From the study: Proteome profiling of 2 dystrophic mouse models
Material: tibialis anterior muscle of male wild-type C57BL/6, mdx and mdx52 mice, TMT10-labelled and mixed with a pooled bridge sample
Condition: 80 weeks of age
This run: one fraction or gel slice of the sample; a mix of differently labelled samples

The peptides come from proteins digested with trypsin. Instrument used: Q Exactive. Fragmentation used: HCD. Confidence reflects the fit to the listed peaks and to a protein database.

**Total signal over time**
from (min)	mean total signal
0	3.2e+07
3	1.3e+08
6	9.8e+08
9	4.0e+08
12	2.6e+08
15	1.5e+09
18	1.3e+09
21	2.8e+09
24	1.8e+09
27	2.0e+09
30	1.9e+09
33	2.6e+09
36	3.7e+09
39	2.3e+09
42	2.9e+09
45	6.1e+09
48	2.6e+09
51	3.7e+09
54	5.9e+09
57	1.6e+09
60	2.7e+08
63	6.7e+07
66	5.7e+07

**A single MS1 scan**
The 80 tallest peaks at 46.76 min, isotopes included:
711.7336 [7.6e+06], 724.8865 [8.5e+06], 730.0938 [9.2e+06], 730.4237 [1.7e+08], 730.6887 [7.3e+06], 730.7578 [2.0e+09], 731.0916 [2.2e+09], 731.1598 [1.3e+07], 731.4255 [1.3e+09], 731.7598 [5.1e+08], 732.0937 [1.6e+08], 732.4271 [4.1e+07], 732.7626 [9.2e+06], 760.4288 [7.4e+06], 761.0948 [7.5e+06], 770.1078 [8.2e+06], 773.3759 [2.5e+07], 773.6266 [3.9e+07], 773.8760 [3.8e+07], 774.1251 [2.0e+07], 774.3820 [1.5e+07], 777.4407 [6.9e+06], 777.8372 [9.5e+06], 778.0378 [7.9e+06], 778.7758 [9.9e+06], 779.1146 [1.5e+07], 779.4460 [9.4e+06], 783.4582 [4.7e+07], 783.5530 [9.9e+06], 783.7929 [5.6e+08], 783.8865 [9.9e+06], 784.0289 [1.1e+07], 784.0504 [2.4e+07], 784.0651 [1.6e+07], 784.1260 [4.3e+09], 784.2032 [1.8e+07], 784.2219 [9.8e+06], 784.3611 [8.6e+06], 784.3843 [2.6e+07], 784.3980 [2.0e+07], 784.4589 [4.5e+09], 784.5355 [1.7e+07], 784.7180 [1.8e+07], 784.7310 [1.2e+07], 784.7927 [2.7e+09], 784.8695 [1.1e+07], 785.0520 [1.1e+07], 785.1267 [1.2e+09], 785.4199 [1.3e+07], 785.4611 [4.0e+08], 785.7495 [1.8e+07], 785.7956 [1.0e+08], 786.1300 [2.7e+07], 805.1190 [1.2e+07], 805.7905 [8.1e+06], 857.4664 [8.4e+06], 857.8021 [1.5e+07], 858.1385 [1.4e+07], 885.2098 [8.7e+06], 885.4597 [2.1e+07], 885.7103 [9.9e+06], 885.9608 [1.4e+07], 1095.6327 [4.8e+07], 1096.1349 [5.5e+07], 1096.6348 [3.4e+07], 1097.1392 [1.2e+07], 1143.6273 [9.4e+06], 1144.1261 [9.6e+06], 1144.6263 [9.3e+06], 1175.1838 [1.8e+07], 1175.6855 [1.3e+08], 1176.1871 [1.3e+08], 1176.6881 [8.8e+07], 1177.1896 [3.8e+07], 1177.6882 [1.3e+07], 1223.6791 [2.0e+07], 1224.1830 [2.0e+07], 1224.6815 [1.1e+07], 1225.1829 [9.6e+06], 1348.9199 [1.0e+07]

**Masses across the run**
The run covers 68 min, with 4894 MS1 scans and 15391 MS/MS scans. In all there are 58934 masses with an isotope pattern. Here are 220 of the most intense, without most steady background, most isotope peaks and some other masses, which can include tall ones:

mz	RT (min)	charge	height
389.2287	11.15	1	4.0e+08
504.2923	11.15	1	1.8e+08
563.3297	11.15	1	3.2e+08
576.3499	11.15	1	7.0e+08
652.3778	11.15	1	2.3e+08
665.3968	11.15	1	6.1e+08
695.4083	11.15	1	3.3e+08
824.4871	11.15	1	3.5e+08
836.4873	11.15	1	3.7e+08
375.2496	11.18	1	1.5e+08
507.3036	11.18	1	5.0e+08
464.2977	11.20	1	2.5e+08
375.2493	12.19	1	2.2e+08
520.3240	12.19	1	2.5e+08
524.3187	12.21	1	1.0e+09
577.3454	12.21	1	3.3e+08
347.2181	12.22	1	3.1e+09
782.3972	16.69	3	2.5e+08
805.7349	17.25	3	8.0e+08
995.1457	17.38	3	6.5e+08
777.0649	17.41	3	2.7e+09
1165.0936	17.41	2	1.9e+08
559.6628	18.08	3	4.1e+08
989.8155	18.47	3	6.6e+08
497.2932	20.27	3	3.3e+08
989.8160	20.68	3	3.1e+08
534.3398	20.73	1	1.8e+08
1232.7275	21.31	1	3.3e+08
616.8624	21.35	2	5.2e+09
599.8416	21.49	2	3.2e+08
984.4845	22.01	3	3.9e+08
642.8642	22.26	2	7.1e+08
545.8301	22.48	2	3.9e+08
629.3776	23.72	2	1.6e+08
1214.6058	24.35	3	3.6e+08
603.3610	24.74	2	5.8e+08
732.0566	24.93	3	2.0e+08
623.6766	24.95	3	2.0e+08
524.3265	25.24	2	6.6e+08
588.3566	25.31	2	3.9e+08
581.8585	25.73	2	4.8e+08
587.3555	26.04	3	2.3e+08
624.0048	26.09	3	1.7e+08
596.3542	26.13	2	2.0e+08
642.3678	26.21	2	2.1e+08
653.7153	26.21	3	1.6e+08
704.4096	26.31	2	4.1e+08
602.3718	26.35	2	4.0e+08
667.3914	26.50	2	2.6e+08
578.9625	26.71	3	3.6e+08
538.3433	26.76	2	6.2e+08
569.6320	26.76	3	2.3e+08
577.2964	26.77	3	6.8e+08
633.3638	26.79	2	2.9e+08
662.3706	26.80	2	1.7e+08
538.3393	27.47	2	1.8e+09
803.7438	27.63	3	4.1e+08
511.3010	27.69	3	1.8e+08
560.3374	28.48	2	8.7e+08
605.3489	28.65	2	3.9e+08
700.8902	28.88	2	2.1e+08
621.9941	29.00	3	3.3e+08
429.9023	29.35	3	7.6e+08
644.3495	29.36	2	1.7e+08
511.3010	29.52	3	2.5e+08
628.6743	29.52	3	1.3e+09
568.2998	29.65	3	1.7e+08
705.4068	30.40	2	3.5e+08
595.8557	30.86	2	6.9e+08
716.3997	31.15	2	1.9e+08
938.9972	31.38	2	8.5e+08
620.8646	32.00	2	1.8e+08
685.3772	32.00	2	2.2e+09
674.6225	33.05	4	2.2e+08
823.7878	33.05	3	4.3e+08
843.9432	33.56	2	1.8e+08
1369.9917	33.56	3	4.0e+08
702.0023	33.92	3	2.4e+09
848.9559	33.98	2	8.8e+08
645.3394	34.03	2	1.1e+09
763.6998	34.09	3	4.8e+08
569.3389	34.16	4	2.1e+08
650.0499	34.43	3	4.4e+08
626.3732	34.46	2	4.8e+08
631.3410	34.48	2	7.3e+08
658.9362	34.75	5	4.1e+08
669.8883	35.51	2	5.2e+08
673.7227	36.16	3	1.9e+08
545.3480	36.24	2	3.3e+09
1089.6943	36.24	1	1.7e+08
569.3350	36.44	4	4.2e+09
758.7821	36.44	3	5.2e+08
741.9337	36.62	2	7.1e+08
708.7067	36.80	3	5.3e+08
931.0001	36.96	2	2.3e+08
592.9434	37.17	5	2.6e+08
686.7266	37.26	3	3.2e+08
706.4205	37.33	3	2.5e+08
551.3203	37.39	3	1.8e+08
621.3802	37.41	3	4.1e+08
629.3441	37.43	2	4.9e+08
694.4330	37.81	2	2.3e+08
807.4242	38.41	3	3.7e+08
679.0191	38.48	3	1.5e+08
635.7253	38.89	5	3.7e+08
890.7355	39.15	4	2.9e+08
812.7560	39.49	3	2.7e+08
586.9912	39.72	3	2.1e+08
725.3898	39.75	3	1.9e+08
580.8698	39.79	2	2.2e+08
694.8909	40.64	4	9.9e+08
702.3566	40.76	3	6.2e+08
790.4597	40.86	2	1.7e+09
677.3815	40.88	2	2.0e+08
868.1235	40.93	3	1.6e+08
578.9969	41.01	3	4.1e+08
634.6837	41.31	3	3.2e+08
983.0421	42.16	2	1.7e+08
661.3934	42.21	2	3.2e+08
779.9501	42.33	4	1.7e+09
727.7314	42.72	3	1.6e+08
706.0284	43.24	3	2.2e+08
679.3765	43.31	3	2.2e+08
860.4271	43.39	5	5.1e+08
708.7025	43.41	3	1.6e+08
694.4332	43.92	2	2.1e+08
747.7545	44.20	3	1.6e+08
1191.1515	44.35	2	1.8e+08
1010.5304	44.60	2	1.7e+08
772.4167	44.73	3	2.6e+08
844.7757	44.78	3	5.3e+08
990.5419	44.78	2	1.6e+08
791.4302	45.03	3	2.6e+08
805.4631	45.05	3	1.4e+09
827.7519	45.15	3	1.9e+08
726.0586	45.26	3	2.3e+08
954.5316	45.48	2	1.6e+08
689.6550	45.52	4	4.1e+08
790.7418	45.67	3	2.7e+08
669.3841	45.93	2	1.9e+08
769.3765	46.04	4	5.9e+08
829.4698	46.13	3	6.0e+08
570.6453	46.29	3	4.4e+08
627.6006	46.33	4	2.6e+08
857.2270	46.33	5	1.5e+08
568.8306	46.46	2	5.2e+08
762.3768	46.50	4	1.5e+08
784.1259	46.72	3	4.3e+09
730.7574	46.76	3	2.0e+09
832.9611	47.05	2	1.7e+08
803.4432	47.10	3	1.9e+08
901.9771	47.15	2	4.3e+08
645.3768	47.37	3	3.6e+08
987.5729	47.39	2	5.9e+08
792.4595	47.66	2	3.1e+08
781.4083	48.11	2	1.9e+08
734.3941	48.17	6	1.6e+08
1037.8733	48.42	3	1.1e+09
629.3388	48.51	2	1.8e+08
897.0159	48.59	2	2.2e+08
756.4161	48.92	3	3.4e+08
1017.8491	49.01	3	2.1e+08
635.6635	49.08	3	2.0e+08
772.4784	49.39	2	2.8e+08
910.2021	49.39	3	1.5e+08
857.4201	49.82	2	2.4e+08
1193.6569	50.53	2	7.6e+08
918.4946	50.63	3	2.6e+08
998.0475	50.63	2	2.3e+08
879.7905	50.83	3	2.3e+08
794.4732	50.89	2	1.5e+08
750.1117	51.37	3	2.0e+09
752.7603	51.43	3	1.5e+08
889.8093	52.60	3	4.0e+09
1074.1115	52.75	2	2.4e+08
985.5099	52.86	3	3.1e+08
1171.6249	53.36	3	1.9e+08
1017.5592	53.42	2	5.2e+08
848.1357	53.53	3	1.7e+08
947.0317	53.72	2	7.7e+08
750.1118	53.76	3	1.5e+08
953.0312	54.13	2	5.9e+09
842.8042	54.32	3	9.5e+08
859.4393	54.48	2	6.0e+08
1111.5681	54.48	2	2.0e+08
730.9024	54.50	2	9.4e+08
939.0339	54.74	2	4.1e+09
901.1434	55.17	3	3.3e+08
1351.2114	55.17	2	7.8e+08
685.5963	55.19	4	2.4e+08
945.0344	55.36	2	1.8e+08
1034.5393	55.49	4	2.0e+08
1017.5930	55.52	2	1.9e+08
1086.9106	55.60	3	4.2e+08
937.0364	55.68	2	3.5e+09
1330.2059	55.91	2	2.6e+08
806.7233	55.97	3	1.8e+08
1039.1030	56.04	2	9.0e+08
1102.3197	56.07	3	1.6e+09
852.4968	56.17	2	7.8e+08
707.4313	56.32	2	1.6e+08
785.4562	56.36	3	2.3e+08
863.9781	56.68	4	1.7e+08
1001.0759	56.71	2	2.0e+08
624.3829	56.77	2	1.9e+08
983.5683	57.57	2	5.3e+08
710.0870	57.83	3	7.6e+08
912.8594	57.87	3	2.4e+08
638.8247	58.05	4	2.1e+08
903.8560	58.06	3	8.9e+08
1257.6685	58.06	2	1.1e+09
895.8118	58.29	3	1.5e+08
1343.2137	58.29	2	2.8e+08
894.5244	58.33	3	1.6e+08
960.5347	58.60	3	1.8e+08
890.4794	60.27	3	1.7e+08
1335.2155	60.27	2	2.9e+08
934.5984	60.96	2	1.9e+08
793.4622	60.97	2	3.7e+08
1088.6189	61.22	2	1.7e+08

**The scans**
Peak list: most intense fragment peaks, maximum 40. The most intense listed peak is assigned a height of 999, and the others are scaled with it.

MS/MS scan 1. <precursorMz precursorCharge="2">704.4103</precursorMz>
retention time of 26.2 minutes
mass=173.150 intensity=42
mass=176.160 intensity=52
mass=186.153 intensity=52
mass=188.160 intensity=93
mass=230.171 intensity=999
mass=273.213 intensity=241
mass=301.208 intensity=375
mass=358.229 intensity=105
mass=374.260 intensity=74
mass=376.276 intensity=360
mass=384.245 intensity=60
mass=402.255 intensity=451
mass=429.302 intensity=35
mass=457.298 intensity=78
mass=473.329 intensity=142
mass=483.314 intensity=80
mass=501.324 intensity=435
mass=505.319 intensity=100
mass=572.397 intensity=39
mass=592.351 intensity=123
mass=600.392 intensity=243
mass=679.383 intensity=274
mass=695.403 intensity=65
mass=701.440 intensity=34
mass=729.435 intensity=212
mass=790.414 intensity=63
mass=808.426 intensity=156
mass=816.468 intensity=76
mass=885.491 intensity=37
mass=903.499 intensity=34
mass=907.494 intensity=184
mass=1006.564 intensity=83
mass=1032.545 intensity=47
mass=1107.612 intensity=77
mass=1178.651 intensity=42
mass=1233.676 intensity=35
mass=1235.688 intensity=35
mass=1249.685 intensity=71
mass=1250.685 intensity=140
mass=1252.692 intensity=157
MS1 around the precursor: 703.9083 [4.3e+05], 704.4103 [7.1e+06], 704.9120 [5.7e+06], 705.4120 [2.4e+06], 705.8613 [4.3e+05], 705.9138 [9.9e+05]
Candidates:
#1 [TMT6plex]-ATVVESSEK[TMT6plex] [99%]
Annotation: y1+ at 376.28, y2+ at 505.32, y3+ at 592.35, y4+ at 679.38, y5+ at 808.43, y6+ at 907.49, y7+ at 1006.56, y8+ at 1107.61, b1+ at 301.21, b2+ at 402.26, b3+ at 501.32, b4+ at 600.39, b5+ at 729.44, b6+ at 816.47, b7+ at 903.50, b8+ at 1032.55, y5-H2O+ at 790.41, b2-H2O+ at 384.25, b3-H2O+ at 483.31, b7-H2O+ at 885.49, a1+ at 273.21, a2+ at 374.26, a3+ at 473.33, a4+ at 572.40, a5+ at 701.44, parent-H2O++ at 695.40, whole tag at 230.17

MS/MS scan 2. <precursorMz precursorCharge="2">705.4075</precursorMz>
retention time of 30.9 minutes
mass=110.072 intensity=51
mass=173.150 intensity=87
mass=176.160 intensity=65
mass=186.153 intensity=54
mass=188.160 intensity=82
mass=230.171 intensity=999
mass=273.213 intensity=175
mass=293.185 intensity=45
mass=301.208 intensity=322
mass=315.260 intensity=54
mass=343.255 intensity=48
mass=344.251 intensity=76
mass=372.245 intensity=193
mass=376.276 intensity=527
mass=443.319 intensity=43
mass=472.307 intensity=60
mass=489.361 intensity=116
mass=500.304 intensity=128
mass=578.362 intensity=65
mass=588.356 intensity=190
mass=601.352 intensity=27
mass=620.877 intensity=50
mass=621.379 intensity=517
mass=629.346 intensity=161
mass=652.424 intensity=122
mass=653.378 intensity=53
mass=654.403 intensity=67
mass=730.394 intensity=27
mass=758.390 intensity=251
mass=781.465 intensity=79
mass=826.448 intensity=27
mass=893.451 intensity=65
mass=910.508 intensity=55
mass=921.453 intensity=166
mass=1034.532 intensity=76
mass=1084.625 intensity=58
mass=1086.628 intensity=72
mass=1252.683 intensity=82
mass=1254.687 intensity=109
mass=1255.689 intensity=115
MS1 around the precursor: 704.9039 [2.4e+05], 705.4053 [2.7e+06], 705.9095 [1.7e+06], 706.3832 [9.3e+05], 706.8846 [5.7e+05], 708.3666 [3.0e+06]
Candidates:
#1 [TMT6plex]-AAQEEYIK[TMT6plex] [99%]
Annotation: y1+ at 376.28, y2+ at 489.36, y3+ at 652.42, y4+ at 781.47, y5+ at 910.51, b1+ at 301.21, b2+ at 372.25, b3+ at 500.30, b4+ at 629.35, b5+ at 758.39, b6+ at 921.45, b7+ at 1034.53, a1+ at 273.21, a2+ at 344.25, a3+ at 472.31, a4+ at 601.35, a5+ at 730.39, a6+ at 893.45, whole tag at 230.17

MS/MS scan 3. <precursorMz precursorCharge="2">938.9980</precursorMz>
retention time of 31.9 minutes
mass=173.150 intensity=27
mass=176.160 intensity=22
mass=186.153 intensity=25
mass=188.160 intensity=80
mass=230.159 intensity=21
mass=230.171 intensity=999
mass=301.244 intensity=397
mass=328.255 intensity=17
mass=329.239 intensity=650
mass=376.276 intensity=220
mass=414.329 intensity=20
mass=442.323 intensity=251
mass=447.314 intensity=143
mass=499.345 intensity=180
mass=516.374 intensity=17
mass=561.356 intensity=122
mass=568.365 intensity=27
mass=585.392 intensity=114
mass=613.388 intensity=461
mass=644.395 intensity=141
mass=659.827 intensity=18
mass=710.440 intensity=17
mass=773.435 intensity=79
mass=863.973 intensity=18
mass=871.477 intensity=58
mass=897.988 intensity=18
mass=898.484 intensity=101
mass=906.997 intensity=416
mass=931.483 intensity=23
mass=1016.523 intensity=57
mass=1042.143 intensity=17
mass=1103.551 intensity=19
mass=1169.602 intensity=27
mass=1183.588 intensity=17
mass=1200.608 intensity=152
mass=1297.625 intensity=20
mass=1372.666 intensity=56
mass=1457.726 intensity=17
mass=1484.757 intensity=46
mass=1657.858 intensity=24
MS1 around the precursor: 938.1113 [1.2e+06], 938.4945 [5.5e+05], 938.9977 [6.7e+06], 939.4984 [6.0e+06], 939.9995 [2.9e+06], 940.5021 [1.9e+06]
Candidates:
#1 [TMT6plex]-VLGNPSNEEM[Oxidation]NAK[TMT6plex] [99%]
Annotation: y1+ at 376.28, y2+ at 447.31, y3+ at 561.36, b1+ at 329.24, b2+ at 442.32, b3+ at 499.35, b4+ at 613.39, b5+ at 710.44, b9+ at 1169.60, y4-CH4SO+ at 644.40, y5-CH4SO+ at 773.44, y7-CH4SO+ at 1016.52, y8-CH4SO+ at 1103.55, y9-CH4SO+ at 1200.61, y12-CH4SO+ at 1484.76, a1+ at 301.24, a2+ at 414.33, a4+ at 585.39, parent-CH4SO++ at 907.00, whole tag at 230.17

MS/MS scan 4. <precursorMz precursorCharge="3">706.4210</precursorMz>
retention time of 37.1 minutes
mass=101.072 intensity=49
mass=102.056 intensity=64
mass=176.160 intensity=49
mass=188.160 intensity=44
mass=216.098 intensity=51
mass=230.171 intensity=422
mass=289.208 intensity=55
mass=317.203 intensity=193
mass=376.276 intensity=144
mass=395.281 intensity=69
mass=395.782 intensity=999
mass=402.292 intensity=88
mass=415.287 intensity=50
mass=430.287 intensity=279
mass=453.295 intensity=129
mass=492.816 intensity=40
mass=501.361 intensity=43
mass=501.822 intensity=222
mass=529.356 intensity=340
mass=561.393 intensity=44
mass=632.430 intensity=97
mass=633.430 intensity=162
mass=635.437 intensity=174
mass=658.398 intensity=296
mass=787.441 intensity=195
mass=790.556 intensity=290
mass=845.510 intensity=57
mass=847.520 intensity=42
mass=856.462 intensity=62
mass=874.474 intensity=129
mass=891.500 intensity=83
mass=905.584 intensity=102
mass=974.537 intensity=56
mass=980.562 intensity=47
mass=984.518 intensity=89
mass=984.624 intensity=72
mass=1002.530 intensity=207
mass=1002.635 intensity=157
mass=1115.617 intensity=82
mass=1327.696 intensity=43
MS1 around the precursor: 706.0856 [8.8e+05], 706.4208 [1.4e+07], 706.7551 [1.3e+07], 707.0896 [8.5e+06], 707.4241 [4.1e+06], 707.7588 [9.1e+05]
Candidates:
#1 [TMT6plex]-SLVEESQLPDGK[TMT6plex]K[TMT6plex] [99%]
Annotation: y1+ at 376.28, y3+ at 790.56, y3++ at 395.78, y4+ at 905.58, y4++ at 453.30, y5+ at 1002.64, y5++ at 501.82, b1+ at 317.20, b2+ at 430.29, b3+ at 529.36, b4+ at 658.40, b5+ at 787.44, b6+ at 874.47, b7+ at 1002.53, b8+ at 1115.62, b10+ at 1327.70, y5-H2O+ at 984.62, y5-H2O++ at 492.82, b6-H2O+ at 856.46, b7-H2O+ at 984.52, a1+ at 289.21, a2+ at 402.29, a3+ at 501.36, a7+ at 974.54, internal SQ at 216.10, internal GK[TMT6plex] at 415.29, immonium Q at 101.07, immonium E at 102.06, whole tag at 230.17

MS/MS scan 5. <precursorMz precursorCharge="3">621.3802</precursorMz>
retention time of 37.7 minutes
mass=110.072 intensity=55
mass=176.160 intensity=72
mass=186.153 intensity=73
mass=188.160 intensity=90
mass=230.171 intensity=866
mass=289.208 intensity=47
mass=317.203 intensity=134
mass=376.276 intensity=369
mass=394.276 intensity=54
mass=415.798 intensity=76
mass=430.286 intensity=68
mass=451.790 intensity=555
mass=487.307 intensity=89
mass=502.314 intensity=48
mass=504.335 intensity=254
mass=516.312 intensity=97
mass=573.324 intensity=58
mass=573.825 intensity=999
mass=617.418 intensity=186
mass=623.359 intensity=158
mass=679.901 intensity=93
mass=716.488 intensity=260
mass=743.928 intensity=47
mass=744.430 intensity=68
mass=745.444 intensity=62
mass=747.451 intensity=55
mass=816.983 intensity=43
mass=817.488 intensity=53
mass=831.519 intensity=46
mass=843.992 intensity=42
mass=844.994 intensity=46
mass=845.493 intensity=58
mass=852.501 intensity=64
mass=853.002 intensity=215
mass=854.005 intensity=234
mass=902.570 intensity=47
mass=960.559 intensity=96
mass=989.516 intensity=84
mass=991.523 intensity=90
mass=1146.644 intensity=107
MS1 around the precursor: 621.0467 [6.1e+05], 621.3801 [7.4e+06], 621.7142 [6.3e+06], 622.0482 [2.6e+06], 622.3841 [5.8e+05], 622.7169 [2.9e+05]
Candidates:
#1 [TMT6plex]-SLK[TMT6plex]DEDVLQK[TMT6plex] [99%]
Annotation: y1+ at 376.28, y2+ at 504.34, y3+ at 617.42, y4+ at 716.49, y5+ at 831.52, y6+ at 960.56, b1+ at 317.20, b2+ at 430.29, b3++ at 394.28, b4+ at 902.57, b4++ at 451.79, b5++ at 516.31, b6+ at 1146.64, b6++ at 573.83, b7++ at 623.36, b8++ at 679.90, b9++ at 743.93, y2-NH3+ at 487.31, a1+ at 289.21, whole tag at 230.17, b9++ 13C at 744.43

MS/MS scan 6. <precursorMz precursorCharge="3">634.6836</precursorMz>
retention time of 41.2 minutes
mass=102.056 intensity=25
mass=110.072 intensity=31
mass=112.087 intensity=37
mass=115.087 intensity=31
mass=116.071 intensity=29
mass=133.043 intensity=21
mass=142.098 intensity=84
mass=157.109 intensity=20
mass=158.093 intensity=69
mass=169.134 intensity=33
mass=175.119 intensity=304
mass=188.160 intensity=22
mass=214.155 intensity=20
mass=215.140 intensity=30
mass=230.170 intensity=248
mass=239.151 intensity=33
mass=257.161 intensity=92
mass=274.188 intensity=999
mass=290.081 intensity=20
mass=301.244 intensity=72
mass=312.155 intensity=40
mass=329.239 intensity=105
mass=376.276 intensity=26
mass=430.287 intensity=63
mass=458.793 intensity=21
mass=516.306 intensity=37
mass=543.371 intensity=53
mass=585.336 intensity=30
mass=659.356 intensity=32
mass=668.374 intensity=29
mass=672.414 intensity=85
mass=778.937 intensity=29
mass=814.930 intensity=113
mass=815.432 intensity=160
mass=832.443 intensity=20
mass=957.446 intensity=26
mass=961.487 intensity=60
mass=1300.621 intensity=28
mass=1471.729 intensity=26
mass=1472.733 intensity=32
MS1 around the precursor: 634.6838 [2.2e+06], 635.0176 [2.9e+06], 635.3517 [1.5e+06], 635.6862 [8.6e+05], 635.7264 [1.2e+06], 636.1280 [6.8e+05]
Candidates:
#1 [TMT6plex]-VTLEC[Carbamidomethyl]ELSRPVDVR [99%]
Annotation: y1+ at 175.12, y2+ at 274.19, y5+ at 585.34, b1+ at 329.24, b2+ at 430.29, b3+ at 543.37, b4+ at 672.41, b5+ at 832.44, b6+ at 961.49, b9++ at 659.36, b12++ at 814.93, y1-H2O+ at 157.11, y1-NH3+ at 158.09, y2-NH3+ at 257.16, a1+ at 301.24, internal TL at 215.14, internal EC[Carbamidomethyl] at 290.08, internal PVD at 312.16, immonium E at 102.06, immonium R-NH3 at 112.09, immonium C(cam) at 133.04, whole tag at 230.17, b12++ 13C at 815.43

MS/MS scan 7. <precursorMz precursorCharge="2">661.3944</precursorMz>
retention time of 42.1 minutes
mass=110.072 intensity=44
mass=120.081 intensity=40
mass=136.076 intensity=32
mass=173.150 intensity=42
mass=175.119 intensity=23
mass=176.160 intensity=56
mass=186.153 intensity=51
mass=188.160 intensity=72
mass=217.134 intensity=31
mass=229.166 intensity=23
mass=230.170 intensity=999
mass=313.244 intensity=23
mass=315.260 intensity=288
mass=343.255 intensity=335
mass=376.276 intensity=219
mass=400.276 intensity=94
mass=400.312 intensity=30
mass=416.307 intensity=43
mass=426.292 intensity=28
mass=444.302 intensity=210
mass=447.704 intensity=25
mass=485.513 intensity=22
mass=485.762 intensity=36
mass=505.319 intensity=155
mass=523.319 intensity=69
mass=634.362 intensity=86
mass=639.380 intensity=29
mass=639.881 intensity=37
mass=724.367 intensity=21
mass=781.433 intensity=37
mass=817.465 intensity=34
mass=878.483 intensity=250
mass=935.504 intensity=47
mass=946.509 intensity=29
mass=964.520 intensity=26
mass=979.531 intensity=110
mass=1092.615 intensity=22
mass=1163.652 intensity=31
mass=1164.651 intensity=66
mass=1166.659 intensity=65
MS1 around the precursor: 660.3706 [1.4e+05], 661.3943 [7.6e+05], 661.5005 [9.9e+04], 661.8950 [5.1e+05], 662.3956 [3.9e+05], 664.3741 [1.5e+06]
Candidates:
#1 [TMT6plex]-ITPFEEK[TMT6plex] [99%]
Annotation: y1+ at 376.28, y2+ at 505.32, y3+ at 634.36, y4+ at 781.43, y5+ at 878.48, y6+ at 979.53, b1+ at 343.26, b2+ at 444.30, b5+ at 817.47, b6+ at 946.51, b2-H2O+ at 426.29, a1+ at 315.26, a2+ at 416.31, immonium F at 120.08, whole tag at 230.17

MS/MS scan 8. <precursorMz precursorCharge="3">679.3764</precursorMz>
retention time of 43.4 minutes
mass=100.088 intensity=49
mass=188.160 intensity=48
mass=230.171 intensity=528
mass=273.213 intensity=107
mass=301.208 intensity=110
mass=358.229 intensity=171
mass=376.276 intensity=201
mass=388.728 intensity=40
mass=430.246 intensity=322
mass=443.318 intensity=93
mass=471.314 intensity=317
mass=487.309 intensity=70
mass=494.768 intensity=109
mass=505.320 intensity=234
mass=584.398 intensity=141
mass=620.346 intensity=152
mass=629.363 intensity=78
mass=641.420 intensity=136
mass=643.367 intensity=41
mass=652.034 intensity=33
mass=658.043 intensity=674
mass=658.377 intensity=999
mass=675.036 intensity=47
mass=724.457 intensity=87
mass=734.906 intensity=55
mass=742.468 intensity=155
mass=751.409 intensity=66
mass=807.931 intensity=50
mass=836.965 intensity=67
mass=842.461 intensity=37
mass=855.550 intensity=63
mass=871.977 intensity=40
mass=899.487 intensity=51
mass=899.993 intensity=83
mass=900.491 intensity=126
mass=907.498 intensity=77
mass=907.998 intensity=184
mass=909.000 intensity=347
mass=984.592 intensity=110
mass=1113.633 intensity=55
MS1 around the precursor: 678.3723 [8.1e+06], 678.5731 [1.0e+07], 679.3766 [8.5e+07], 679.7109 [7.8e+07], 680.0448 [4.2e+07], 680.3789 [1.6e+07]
Candidates:
#1 [TMT6plex]-AGLLGTLEEM[Oxidation]RDEK[TMT6plex] [99%]
Annotation: y1+ at 376.28, y2+ at 505.32, y3+ at 620.35, y4++ at 388.73, b1+ at 301.21, b2+ at 358.23, b3+ at 471.31, b4+ at 584.40, b5+ at 641.42, b6+ at 742.47, b7+ at 855.55, b8+ at 984.59, b9+ at 1113.63, y2-H2O+ at 487.31, b6-H2O+ at 724.46, a1+ at 273.21, a3+ at 443.32, parent-CH4SO+++ at 658.04, whole tag at 230.17, parent-CH4SO+++ 13C at 658.38

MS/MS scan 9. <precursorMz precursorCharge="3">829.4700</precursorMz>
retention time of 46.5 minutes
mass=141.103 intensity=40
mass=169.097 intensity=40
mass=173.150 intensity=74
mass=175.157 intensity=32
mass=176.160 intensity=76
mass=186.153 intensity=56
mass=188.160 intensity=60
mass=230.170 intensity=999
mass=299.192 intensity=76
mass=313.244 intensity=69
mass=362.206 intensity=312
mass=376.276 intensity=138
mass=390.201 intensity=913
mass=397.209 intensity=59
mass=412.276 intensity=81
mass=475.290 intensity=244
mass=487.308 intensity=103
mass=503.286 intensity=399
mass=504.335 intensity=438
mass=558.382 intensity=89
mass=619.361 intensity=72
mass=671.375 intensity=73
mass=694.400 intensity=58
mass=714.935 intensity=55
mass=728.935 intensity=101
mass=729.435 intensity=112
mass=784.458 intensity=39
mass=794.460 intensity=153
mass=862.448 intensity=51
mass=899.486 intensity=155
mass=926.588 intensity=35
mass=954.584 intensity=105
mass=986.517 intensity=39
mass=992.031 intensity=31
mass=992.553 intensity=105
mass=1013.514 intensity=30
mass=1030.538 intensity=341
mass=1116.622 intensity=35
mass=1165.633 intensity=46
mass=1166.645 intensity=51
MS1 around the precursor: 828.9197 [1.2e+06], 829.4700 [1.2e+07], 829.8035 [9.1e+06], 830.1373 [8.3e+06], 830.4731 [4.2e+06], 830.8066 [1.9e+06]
Candidates:
#1 [TMT6plex]-C[Carbamidomethyl]IPALDSLK[TMT6plex]PANEDQK[TMT6plex] [99%]
Annotation: y1+ at 376.28, y2+ at 504.34, y3+ at 619.36, y5+ at 862.45, y7+ at 1030.54, y8++ at 694.40, y10++ at 794.46, y14++ at 992.55, b1+ at 390.20, b2+ at 503.29, b4+ at 671.38, b5+ at 784.46, b6+ at 899.49, b7+ at 986.52, b9++ at 728.94, b14++ at 992.03, y2-NH3+ at 487.31, y7-NH3+ at 1013.51, a1+ at 362.21, a2+ at 475.29, internal PA-CO at 141.10, internal PA at 169.10, internal PALD at 397.21, internal SLK[TMT6plex] at 558.38, whole tag at 230.17, b9++ 13C at 729.44

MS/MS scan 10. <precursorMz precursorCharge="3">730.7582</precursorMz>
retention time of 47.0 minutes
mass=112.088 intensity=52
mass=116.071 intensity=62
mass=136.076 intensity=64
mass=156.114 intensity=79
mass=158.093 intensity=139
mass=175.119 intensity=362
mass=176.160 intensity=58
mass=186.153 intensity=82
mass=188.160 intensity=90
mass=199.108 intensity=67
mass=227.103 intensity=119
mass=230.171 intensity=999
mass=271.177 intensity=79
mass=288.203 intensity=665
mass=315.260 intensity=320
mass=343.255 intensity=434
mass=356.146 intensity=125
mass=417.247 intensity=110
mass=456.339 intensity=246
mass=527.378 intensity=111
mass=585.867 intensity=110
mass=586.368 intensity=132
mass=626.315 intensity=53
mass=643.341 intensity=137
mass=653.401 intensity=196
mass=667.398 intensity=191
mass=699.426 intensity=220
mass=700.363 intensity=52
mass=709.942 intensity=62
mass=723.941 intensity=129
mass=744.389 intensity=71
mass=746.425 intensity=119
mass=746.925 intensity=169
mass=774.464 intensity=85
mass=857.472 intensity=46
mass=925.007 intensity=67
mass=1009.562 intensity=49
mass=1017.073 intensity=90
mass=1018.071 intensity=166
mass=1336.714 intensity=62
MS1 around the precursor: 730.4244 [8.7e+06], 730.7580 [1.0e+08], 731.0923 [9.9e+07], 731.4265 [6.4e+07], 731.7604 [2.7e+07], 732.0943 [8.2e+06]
Candidates:
#1 [TMT6plex]-ILAGDK[TMT6plex]NYITPEELR [99%]
Annotation: y1+ at 175.12, y2+ at 288.20, y3+ at 417.25, y5+ at 643.34, y6+ at 744.39, y7+ at 857.47, y10++ at 746.43, b1+ at 343.26, b2+ at 456.34, b3+ at 527.38, b5+ at 699.43, b7++ at 585.87, b8++ at 667.40, b9++ at 723.94, b10++ at 774.46, y1-NH3+ at 158.09, y2-NH3+ at 271.18, y5-NH3+ at 626.32, a1+ at 315.26, internal TP at 199.11, internal PE at 227.10, internal PEE at 356.15, immonium R-NH3 at 112.09, immonium Y at 136.08, whole tag at 230.17, b7++ 13C at 586.37, y10++ 13C at 746.93

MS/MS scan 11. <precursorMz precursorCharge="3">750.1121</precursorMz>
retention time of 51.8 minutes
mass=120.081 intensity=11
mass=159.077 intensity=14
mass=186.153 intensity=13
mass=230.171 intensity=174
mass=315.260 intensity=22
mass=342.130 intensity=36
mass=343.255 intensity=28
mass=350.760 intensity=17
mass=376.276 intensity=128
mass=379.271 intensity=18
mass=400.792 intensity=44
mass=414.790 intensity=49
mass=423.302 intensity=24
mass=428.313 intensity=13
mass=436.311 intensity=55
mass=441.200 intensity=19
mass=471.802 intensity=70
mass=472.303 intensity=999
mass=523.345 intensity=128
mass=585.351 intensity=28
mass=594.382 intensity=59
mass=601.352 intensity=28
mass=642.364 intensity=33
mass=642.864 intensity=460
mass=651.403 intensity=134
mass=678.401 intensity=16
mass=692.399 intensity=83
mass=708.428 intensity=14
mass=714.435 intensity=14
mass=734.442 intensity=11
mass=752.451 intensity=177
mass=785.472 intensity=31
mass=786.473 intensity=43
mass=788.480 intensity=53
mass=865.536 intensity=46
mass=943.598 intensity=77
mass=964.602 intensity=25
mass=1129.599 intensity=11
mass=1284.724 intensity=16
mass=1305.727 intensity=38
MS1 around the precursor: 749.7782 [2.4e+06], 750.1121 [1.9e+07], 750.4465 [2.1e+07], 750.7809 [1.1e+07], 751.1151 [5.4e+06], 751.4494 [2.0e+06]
Candidates:
#1 [TMT6plex]-LK[TMT6plex]GADPEDVITGAFK[TMT6plex] [99%]
Annotation: y1+ at 376.28, y2+ at 523.35, y3+ at 594.38, y4+ at 651.40, y5+ at 752.45, y6+ at 865.54, y7+ at 964.60, y10+ at 1305.73, b1+ at 343.26, b2++ at 350.76, b3++ at 379.27, b4++ at 414.79, b5+ at 943.60, b5++ at 472.30, b7++ at 585.35, b8+ at 1284.72, b8++ at 642.86, b9++ at 692.40, y5-H2O+ at 734.44, a1+ at 315.26, internal TG at 159.08, internal DPE at 342.13, internal PEDV at 441.20, internal K[TMT6plex]GAD at 601.35, immonium F at 120.08, whole tag at 230.17

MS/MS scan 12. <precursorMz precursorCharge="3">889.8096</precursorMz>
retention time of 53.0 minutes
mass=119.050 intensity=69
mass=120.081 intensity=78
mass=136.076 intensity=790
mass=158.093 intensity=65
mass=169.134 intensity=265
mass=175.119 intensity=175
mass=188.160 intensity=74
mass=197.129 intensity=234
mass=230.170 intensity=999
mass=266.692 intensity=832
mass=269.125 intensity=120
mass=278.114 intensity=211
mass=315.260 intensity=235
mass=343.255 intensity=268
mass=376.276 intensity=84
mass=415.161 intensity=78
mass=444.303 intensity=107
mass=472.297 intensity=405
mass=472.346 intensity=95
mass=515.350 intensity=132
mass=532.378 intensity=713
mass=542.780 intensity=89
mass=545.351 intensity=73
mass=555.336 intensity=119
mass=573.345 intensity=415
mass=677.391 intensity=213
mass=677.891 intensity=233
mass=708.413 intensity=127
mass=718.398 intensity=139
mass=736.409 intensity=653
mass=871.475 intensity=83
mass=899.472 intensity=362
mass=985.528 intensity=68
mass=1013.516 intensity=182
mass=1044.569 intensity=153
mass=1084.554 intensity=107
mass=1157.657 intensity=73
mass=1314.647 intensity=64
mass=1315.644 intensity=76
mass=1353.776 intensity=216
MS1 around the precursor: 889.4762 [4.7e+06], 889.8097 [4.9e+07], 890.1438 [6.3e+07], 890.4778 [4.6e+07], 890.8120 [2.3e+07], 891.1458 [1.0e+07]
Candidates:
#1 [TMT6plex]-LETYYNATEPVISFYDK[TMT6plex]R [99%]
Annotation: y1+ at 175.12, y2+ at 532.38, y2++ at 266.69, y6+ at 1044.57, y7+ at 1157.66, y9+ at 1353.78, y9++ at 677.39, b1+ at 343.26, b2+ at 472.30, b3+ at 573.35, b4+ at 736.41, b5+ at 899.47, b6+ at 1013.52, b7+ at 1084.55, b9+ at 1314.65, y1-NH3+ at 158.09, y2-NH3+ at 515.35, b3-H2O+ at 555.34, b4-H2O+ at 718.40, a1+ at 315.26, a2+ at 444.30, a3+ at 545.35, a4+ at 708.41, a5+ at 871.48, a6+ at 985.53, internal PV-CO at 169.13, internal PV at 197.13, internal YN at 278.11, immonium F at 120.08, immonium Y at 136.08, whole tag at 230.17, y9++ 13C at 677.89, b9+ 13C at 1315.64

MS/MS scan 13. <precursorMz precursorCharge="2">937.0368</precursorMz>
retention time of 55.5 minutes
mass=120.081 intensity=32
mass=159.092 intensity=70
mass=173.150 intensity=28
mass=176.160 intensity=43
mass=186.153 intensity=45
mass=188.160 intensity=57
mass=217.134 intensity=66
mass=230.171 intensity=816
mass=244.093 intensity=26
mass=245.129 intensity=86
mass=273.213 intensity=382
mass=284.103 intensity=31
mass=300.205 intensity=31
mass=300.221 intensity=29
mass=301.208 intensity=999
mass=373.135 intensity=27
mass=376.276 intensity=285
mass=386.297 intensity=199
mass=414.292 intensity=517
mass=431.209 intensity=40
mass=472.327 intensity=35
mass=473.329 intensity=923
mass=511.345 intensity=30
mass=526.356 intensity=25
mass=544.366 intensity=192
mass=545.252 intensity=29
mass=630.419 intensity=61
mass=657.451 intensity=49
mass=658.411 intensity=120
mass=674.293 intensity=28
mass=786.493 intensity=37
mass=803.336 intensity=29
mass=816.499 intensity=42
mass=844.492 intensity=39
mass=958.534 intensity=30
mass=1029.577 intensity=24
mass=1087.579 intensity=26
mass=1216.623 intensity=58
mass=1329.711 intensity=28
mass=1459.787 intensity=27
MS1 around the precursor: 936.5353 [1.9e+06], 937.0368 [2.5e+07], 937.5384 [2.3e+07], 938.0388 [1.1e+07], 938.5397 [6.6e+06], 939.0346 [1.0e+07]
Candidates:
#1 [TMT6plex]-ALPFWNEEIAPK[TMT6plex] [99%]
Annotation: y1+ at 376.28, y2+ at 473.33, y3+ at 544.37, y4+ at 657.45, y5+ at 786.49, y7+ at 1029.58, y10+ at 1459.79, b1+ at 301.21, b2+ at 414.29, b3+ at 511.35, b4+ at 658.41, b5+ at 844.49, b6+ at 958.53, b7+ at 1087.58, b8+ at 1216.62, b9+ at 1329.71, y3-H2O+ at 526.36, a1+ at 273.21, a2+ at 386.30, a4+ at 630.42, a5+ at 816.50, internal PF-CO at 217.13, internal NE at 244.09, internal PF at 245.13, internal NEE at 373.14, internal PFW at 431.21, internal PFWN at 545.25, internal PFWNE at 674.29, internal PFWNEE at 803.34, immonium F at 120.08, immonium W at 159.09, whole tag at 230.17

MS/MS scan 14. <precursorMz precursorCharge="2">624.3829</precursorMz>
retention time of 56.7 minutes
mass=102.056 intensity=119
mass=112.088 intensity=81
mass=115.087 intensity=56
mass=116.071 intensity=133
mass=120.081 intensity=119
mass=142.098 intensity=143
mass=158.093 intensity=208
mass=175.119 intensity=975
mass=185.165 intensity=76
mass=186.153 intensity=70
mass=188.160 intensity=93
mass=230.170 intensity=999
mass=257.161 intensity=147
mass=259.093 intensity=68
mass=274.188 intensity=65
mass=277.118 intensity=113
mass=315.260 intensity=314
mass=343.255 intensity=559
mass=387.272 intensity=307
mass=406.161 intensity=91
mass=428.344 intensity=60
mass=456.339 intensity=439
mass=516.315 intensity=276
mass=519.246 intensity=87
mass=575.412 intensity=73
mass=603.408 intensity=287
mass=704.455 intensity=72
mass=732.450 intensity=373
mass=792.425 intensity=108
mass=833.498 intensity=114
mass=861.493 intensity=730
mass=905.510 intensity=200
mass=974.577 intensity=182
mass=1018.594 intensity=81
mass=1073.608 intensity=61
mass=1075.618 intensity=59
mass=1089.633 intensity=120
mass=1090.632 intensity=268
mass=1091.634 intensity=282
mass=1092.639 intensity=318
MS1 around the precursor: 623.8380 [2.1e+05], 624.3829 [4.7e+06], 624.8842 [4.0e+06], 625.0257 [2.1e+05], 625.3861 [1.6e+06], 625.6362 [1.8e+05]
Candidates:
#1 [TMT6plex]-LLFEELVR [99%]
Annotation: y1+ at 175.12, y2+ at 274.19, y3+ at 387.27, y4+ at 516.32, y6+ at 792.43, y7+ at 905.51, b1+ at 343.26, b2+ at 456.34, b3+ at 603.41, b4+ at 732.45, b5+ at 861.49, b6+ at 974.58, y1-NH3+ at 158.09, y2-NH3+ at 257.16, a1+ at 315.26, a2+ at 428.34, a3+ at 575.41, a4+ at 704.46, a5+ at 833.50, internal EE at 259.09, internal FE at 277.12, internal FEE at 406.16, internal LFEE at 519.25, immonium E at 102.06, immonium R-NH3 at 112.09, immonium F at 120.08, whole tag at 230.17

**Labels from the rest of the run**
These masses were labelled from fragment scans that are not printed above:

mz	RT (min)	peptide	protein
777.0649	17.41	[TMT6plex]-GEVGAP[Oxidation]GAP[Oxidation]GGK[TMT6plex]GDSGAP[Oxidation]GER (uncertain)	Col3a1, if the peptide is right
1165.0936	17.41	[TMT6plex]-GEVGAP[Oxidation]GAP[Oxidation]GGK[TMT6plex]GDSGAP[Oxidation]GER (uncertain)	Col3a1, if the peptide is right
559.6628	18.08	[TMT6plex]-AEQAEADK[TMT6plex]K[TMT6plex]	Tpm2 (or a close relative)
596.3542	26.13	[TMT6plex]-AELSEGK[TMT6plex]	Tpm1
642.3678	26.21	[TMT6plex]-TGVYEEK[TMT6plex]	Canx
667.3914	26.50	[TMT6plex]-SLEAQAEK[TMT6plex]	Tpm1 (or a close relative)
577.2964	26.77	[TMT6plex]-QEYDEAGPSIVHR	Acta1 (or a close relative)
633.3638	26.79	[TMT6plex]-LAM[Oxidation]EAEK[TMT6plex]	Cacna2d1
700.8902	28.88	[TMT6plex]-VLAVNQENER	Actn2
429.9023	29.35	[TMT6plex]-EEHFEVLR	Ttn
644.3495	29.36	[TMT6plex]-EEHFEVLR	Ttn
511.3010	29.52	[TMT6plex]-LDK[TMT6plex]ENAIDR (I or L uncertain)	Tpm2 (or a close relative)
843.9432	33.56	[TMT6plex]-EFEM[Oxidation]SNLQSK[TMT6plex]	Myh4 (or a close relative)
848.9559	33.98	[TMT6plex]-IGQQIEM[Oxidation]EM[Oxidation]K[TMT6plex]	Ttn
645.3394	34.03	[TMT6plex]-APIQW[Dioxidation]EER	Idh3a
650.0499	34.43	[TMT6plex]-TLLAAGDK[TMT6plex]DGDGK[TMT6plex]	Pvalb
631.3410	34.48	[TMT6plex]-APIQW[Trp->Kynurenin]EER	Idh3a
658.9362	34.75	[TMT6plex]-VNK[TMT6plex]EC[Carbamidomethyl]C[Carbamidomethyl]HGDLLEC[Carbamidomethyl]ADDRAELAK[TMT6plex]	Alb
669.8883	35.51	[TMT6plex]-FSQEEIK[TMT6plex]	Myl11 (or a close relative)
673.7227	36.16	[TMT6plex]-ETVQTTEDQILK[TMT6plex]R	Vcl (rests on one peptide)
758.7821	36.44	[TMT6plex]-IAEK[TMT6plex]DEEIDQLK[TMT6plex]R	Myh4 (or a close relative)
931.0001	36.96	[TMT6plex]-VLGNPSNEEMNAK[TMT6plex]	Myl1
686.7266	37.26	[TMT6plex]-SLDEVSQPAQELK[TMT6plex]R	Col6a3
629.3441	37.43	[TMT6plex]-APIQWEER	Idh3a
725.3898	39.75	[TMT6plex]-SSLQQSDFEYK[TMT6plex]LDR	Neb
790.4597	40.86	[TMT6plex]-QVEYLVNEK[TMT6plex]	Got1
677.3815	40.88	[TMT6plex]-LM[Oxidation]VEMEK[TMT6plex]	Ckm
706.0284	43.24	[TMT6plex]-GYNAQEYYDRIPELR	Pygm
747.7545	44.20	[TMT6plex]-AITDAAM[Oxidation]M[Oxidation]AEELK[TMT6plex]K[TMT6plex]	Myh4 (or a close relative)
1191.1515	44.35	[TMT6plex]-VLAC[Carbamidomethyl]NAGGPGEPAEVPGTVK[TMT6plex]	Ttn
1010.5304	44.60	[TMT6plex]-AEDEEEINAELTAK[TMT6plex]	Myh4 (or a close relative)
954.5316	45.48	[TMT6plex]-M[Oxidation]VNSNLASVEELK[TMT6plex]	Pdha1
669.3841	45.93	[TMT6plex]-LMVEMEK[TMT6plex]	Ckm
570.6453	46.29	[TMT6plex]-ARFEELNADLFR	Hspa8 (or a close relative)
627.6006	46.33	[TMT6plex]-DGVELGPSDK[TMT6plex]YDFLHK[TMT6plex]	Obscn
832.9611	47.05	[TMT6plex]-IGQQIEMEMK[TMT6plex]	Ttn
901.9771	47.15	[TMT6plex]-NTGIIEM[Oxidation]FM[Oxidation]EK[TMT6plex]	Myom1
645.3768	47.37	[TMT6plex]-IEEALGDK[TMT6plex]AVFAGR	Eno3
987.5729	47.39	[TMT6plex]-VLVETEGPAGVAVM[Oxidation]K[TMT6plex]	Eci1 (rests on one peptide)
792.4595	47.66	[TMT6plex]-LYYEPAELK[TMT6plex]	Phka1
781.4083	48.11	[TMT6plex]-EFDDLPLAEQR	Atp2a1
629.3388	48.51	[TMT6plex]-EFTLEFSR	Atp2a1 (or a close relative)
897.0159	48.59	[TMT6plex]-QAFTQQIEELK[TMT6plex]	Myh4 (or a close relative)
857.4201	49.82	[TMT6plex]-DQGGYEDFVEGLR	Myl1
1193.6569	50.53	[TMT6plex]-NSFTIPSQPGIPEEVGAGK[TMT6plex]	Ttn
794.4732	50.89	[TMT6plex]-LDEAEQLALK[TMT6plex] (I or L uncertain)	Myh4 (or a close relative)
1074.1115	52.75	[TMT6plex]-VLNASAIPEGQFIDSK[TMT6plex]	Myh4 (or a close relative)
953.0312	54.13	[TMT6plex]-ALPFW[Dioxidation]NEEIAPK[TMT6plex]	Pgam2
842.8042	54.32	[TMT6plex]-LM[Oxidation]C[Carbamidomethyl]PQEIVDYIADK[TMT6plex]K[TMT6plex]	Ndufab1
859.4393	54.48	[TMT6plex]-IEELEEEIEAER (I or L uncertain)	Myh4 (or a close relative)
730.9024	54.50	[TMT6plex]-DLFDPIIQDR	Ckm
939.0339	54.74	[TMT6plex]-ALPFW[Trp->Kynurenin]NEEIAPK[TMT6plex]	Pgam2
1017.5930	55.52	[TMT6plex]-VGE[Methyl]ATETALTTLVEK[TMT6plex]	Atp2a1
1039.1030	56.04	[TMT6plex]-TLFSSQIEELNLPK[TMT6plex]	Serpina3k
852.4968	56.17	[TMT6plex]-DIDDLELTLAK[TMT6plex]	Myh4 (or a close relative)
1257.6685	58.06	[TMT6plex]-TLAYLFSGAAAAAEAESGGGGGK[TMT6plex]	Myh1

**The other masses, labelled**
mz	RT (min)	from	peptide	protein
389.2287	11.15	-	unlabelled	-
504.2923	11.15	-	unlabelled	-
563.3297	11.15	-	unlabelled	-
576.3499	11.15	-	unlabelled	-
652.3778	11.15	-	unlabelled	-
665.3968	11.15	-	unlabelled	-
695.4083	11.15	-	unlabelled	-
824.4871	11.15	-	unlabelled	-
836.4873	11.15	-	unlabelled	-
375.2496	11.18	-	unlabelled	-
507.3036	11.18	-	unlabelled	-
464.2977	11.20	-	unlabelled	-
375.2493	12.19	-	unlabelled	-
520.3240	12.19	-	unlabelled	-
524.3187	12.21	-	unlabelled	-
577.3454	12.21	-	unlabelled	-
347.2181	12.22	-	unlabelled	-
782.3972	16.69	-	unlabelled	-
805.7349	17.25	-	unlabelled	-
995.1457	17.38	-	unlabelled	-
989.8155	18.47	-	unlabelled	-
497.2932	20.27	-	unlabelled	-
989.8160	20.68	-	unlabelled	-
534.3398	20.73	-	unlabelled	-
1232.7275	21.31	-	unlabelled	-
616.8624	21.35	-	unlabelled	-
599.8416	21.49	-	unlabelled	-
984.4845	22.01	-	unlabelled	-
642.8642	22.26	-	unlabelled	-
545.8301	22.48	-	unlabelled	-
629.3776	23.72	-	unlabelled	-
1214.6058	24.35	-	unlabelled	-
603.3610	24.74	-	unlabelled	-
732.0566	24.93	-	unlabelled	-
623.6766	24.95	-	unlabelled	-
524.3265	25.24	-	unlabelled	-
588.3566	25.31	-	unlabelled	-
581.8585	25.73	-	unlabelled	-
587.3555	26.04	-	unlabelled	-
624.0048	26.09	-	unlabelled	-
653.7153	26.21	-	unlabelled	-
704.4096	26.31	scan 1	[TMT6plex]-ATVVESSEK[TMT6plex]	Ywhag
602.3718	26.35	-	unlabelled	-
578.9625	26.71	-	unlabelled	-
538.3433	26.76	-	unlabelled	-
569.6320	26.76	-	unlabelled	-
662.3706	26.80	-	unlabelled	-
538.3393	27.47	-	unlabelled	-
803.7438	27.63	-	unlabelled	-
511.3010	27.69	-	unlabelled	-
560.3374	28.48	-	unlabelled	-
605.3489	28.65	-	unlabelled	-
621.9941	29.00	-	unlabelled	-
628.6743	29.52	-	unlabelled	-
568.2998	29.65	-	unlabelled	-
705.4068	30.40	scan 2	[TMT6plex]-AAQEEYIK[TMT6plex]	Aldoa
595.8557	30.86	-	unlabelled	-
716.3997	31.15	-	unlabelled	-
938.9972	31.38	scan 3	[TMT6plex]-VLGNPSNEEM[Oxidation]NAK[TMT6plex]	Myl1
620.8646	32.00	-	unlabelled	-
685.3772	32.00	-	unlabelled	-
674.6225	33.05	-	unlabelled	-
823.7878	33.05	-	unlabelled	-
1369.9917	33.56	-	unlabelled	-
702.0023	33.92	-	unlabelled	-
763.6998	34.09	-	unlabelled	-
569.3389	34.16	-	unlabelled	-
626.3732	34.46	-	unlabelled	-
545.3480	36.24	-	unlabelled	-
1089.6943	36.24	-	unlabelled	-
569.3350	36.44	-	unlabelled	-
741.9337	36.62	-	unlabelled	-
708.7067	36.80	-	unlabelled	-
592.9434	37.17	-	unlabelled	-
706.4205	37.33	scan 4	[TMT6plex]-SLVEESQLPDGK[TMT6plex]K[TMT6plex]	Ttn
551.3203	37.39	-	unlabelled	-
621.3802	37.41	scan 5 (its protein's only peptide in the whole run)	[TMT6plex]-SLK[TMT6plex]DEDVLQK[TMT6plex]	Tecr (rests on one peptide)
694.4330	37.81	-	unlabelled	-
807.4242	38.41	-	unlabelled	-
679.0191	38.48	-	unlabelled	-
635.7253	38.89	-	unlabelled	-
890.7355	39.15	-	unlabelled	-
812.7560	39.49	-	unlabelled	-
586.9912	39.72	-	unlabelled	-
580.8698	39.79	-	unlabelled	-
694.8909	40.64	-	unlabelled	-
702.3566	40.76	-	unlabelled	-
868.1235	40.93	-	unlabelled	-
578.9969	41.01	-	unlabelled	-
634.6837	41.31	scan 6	[TMT6plex]-VTLEC[Carbamidomethyl]ELSRPVDVR	Obscn
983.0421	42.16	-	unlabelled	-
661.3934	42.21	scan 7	[TMT6plex]-ITPFEEK[TMT6plex]	Mdh2
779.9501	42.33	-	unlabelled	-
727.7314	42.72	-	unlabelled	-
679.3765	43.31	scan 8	[TMT6plex]-AGLLGTLEEM[Oxidation]RDEK[TMT6plex]	Myh4
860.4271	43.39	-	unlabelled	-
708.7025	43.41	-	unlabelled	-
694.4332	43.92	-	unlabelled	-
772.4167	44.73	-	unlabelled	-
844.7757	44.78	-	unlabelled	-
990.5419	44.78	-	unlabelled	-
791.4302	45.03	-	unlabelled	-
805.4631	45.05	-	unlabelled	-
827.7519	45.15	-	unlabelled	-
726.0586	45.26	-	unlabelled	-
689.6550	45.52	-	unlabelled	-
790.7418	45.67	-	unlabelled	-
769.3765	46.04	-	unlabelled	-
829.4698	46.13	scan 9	[TMT6plex]-C[Carbamidomethyl]IPALDSLK[TMT6plex]PANEDQK[TMT6plex]	Hspd1
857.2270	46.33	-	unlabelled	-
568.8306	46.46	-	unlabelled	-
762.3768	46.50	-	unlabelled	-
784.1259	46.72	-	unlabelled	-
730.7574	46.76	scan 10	[TMT6plex]-ILAGDK[TMT6plex]NYITPEELR	Actn3
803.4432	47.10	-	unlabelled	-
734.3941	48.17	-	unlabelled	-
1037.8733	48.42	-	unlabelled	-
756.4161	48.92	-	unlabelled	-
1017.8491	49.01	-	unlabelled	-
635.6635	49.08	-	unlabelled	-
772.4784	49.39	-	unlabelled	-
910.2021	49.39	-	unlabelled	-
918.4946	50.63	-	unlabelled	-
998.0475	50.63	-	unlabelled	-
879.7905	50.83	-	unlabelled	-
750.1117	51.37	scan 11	[TMT6plex]-LK[TMT6plex]GADPEDVITGAFK[TMT6plex]	Myl11
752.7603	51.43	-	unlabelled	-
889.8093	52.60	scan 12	[TMT6plex]-LETYYNATEPVISFYDK[TMT6plex]R	Ak1
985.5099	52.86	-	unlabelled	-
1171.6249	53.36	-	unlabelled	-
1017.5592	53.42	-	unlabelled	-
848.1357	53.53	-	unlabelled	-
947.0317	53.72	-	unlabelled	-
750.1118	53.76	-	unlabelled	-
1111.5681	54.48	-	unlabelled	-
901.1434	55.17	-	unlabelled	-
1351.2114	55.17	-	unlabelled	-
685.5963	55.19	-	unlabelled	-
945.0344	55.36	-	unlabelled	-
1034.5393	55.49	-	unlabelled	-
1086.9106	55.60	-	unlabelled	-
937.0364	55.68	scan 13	[TMT6plex]-ALPFWNEEIAPK[TMT6plex]	Pgam2
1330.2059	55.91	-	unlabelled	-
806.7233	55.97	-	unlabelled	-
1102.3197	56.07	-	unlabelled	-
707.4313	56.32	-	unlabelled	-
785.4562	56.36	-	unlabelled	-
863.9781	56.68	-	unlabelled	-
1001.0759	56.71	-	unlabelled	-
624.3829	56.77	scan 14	[TMT6plex]-LLFEELVR	a variant or close relative of Pkm
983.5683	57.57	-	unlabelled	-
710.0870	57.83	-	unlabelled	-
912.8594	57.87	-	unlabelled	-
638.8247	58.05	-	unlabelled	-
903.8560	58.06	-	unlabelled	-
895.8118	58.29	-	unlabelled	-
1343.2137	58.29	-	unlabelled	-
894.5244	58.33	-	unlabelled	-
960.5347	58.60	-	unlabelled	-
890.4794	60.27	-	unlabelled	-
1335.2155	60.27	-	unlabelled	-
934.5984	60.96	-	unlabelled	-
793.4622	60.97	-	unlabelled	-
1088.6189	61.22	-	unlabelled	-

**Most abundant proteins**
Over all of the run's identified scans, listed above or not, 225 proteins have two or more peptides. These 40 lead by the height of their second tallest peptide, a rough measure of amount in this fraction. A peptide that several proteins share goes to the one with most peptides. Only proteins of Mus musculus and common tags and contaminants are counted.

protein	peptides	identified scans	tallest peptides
Myosin light chain 1/3, skeletal muscle isoform (Myl1, P05977)	13	24	1.6e+09 8.5e+08 2.4e+08
Myosin-4 (Myh4, Q5SX39)	89	158	1.1e+09 7.8e+08 6.0e+08
Titin (Ttn, A2ASS6)	268	335	8.8e+08 7.6e+08 7.6e+08
Myosin regulatory light chain 11 (Myl11, P97457)	13	28	2.0e+09 5.2e+08 1.4e+08
Albumin (Alb, P07724)	14	16	1.9e+09 4.1e+08 3.4e+07
Filamin-C (Flnc, Q8VHX6)	15	18	5.4e+08 4.0e+08 1.1e+08
Obscurin (Obscn, A2AAJ9)	13	17	3.2e+08 2.6e+08 6.7e+07
Tropomyosin beta chain (Tpm2, P58774)	20	38	4.1e+08 2.5e+08 8.7e+07
Actin, alpha skeletal muscle (Acta1, P68134)	14	28	6.8e+08 2.3e+08 1.6e+08
Tropomyosin alpha-1 chain (Tpm1, P58771)	17	23	2.6e+08 2.0e+08 1.3e+08
Creatine kinase M-type (Ckm, P07310)	14	20	9.4e+08 2.0e+08 1.3e+08
Sarcoplasmic/endoplasmic reticulum calcium ATPase 1 (Atp2a1, Q8R429)	25	40	1.9e+08 1.9e+08 1.8e+08
Glycogen phosphorylase, muscle form (Pygm, Q9WUB3)	23	33	2.2e+08 1.7e+08 1.3e+08
Heat shock cognate 71 kDa protein (Hspa8, P63017)	9	10	4.4e+08 1.4e+08 1.1e+07
Alpha-actinin-3 (Actn3, O88990)	28	48	2.0e+09 1.3e+08 1.2e+08
Beta-enolase (Eno3, P21550)	8	13	3.6e+08 1.3e+08 6.9e+07
Adenylate kinase isoenzyme 1 (Ak1, Q9R0Y5)	6	15	4.0e+09 1.2e+08 5.4e+06
Leucine-rich PPR motif-containing protein, mitochondrial (Lrpprc, Q6PB66)	5	6	1.2e+08 9.8e+07 3.3e+07
Myosin-1 (Myh1, Q5SX40)	25	37	1.1e+09 9.7e+07 8.7e+07
Fructose-bisphosphate aldolase A (Aldoa, P05064)	12	14	3.5e+08 8.4e+07 2.9e+07
Isoform 3 of Titin (Ttn, A2ASS6-3)	2	2	1.2e+08 8.0e+07
Acyl carrier protein, mitochondrial (Ndufab1, Q9CR21)	3	6	9.5e+08 7.5e+07 1.7e+06
Parvalbumin alpha (Pvalb, P32848)	5	8	4.4e+08 6.5e+07 2.7e+07
Nebulin (Neb, A0A571BF58)	66	82	1.9e+08 6.3e+07 4.6e+07
Myomesin 2 (Myom2, Q14BI5)	19	22	7.0e+07 6.2e+07 2.5e+07
Phosphoglycerate mutase 2 (Pgam2, O70250)	8	24	5.9e+09 6.1e+07 2.3e+07
Phosphoglucomutase-1 (Pgm1, Q9D0F9)	7	8	8.8e+07 5.9e+07 5.4e+06
Malate dehydrogenase, mitochondrial (Mdh2, P08249)	5	6	3.2e+08 5.8e+07 1.4e+07
ATP synthase F(1) complex subunit alpha, mitochondrial (Atp5f1a, Q03265)	11	12	1.5e+08 5.4e+07 1.2e+07
Cytoplasmic dynein 1 heavy chain 1 (Dync1h1, Q9JHU4)	3	5	5.7e+07 5.4e+07 8.2e+05
Heat shock 70 kDa protein 4 (Hspa4, Q61316)	3	4	6.5e+07 5.3e+07 1.4e+07
Pyruvate kinase PKM (Pkm, P52480)	13	15	1.9e+08 5.1e+07 1.2e+07
Cofilin-1 (Cfl1, P18760)	2	2	8.4e+07 3.8e+07
Nebulin-related-anchoring protein (Nrap, Q80XB4)	3	5	5.6e+07 3.7e+07 2.2e+07
Myosin-binding protein C, fast-type (Mybpc2, Q5XKE0)	19	22	4.5e+07 3.5e+07 2.4e+07
Glyceraldehyde-3-phosphate dehydrogenase (Gapdh, P16858)	4	9	6.3e+07 3.4e+07 2.5e+07
Calsequestrin-1 (Casq1, O09165)	9	17	5.5e+07 3.2e+07 1.9e+07
Beta-taxilin (Txlnb, Q8VBT1)	3	5	3.6e+07 2.9e+07 2.2e+06
Isocitrate dehydrogenase [NAD] subunit alpha, mitochondrial (Idh3a, Q9D6R2)	4	13	1.1e+09 2.8e+07 2.0e+07
Plectin (Plec, Q9QXS1)	26	29	1.0e+08 2.6e+07 2.4e+07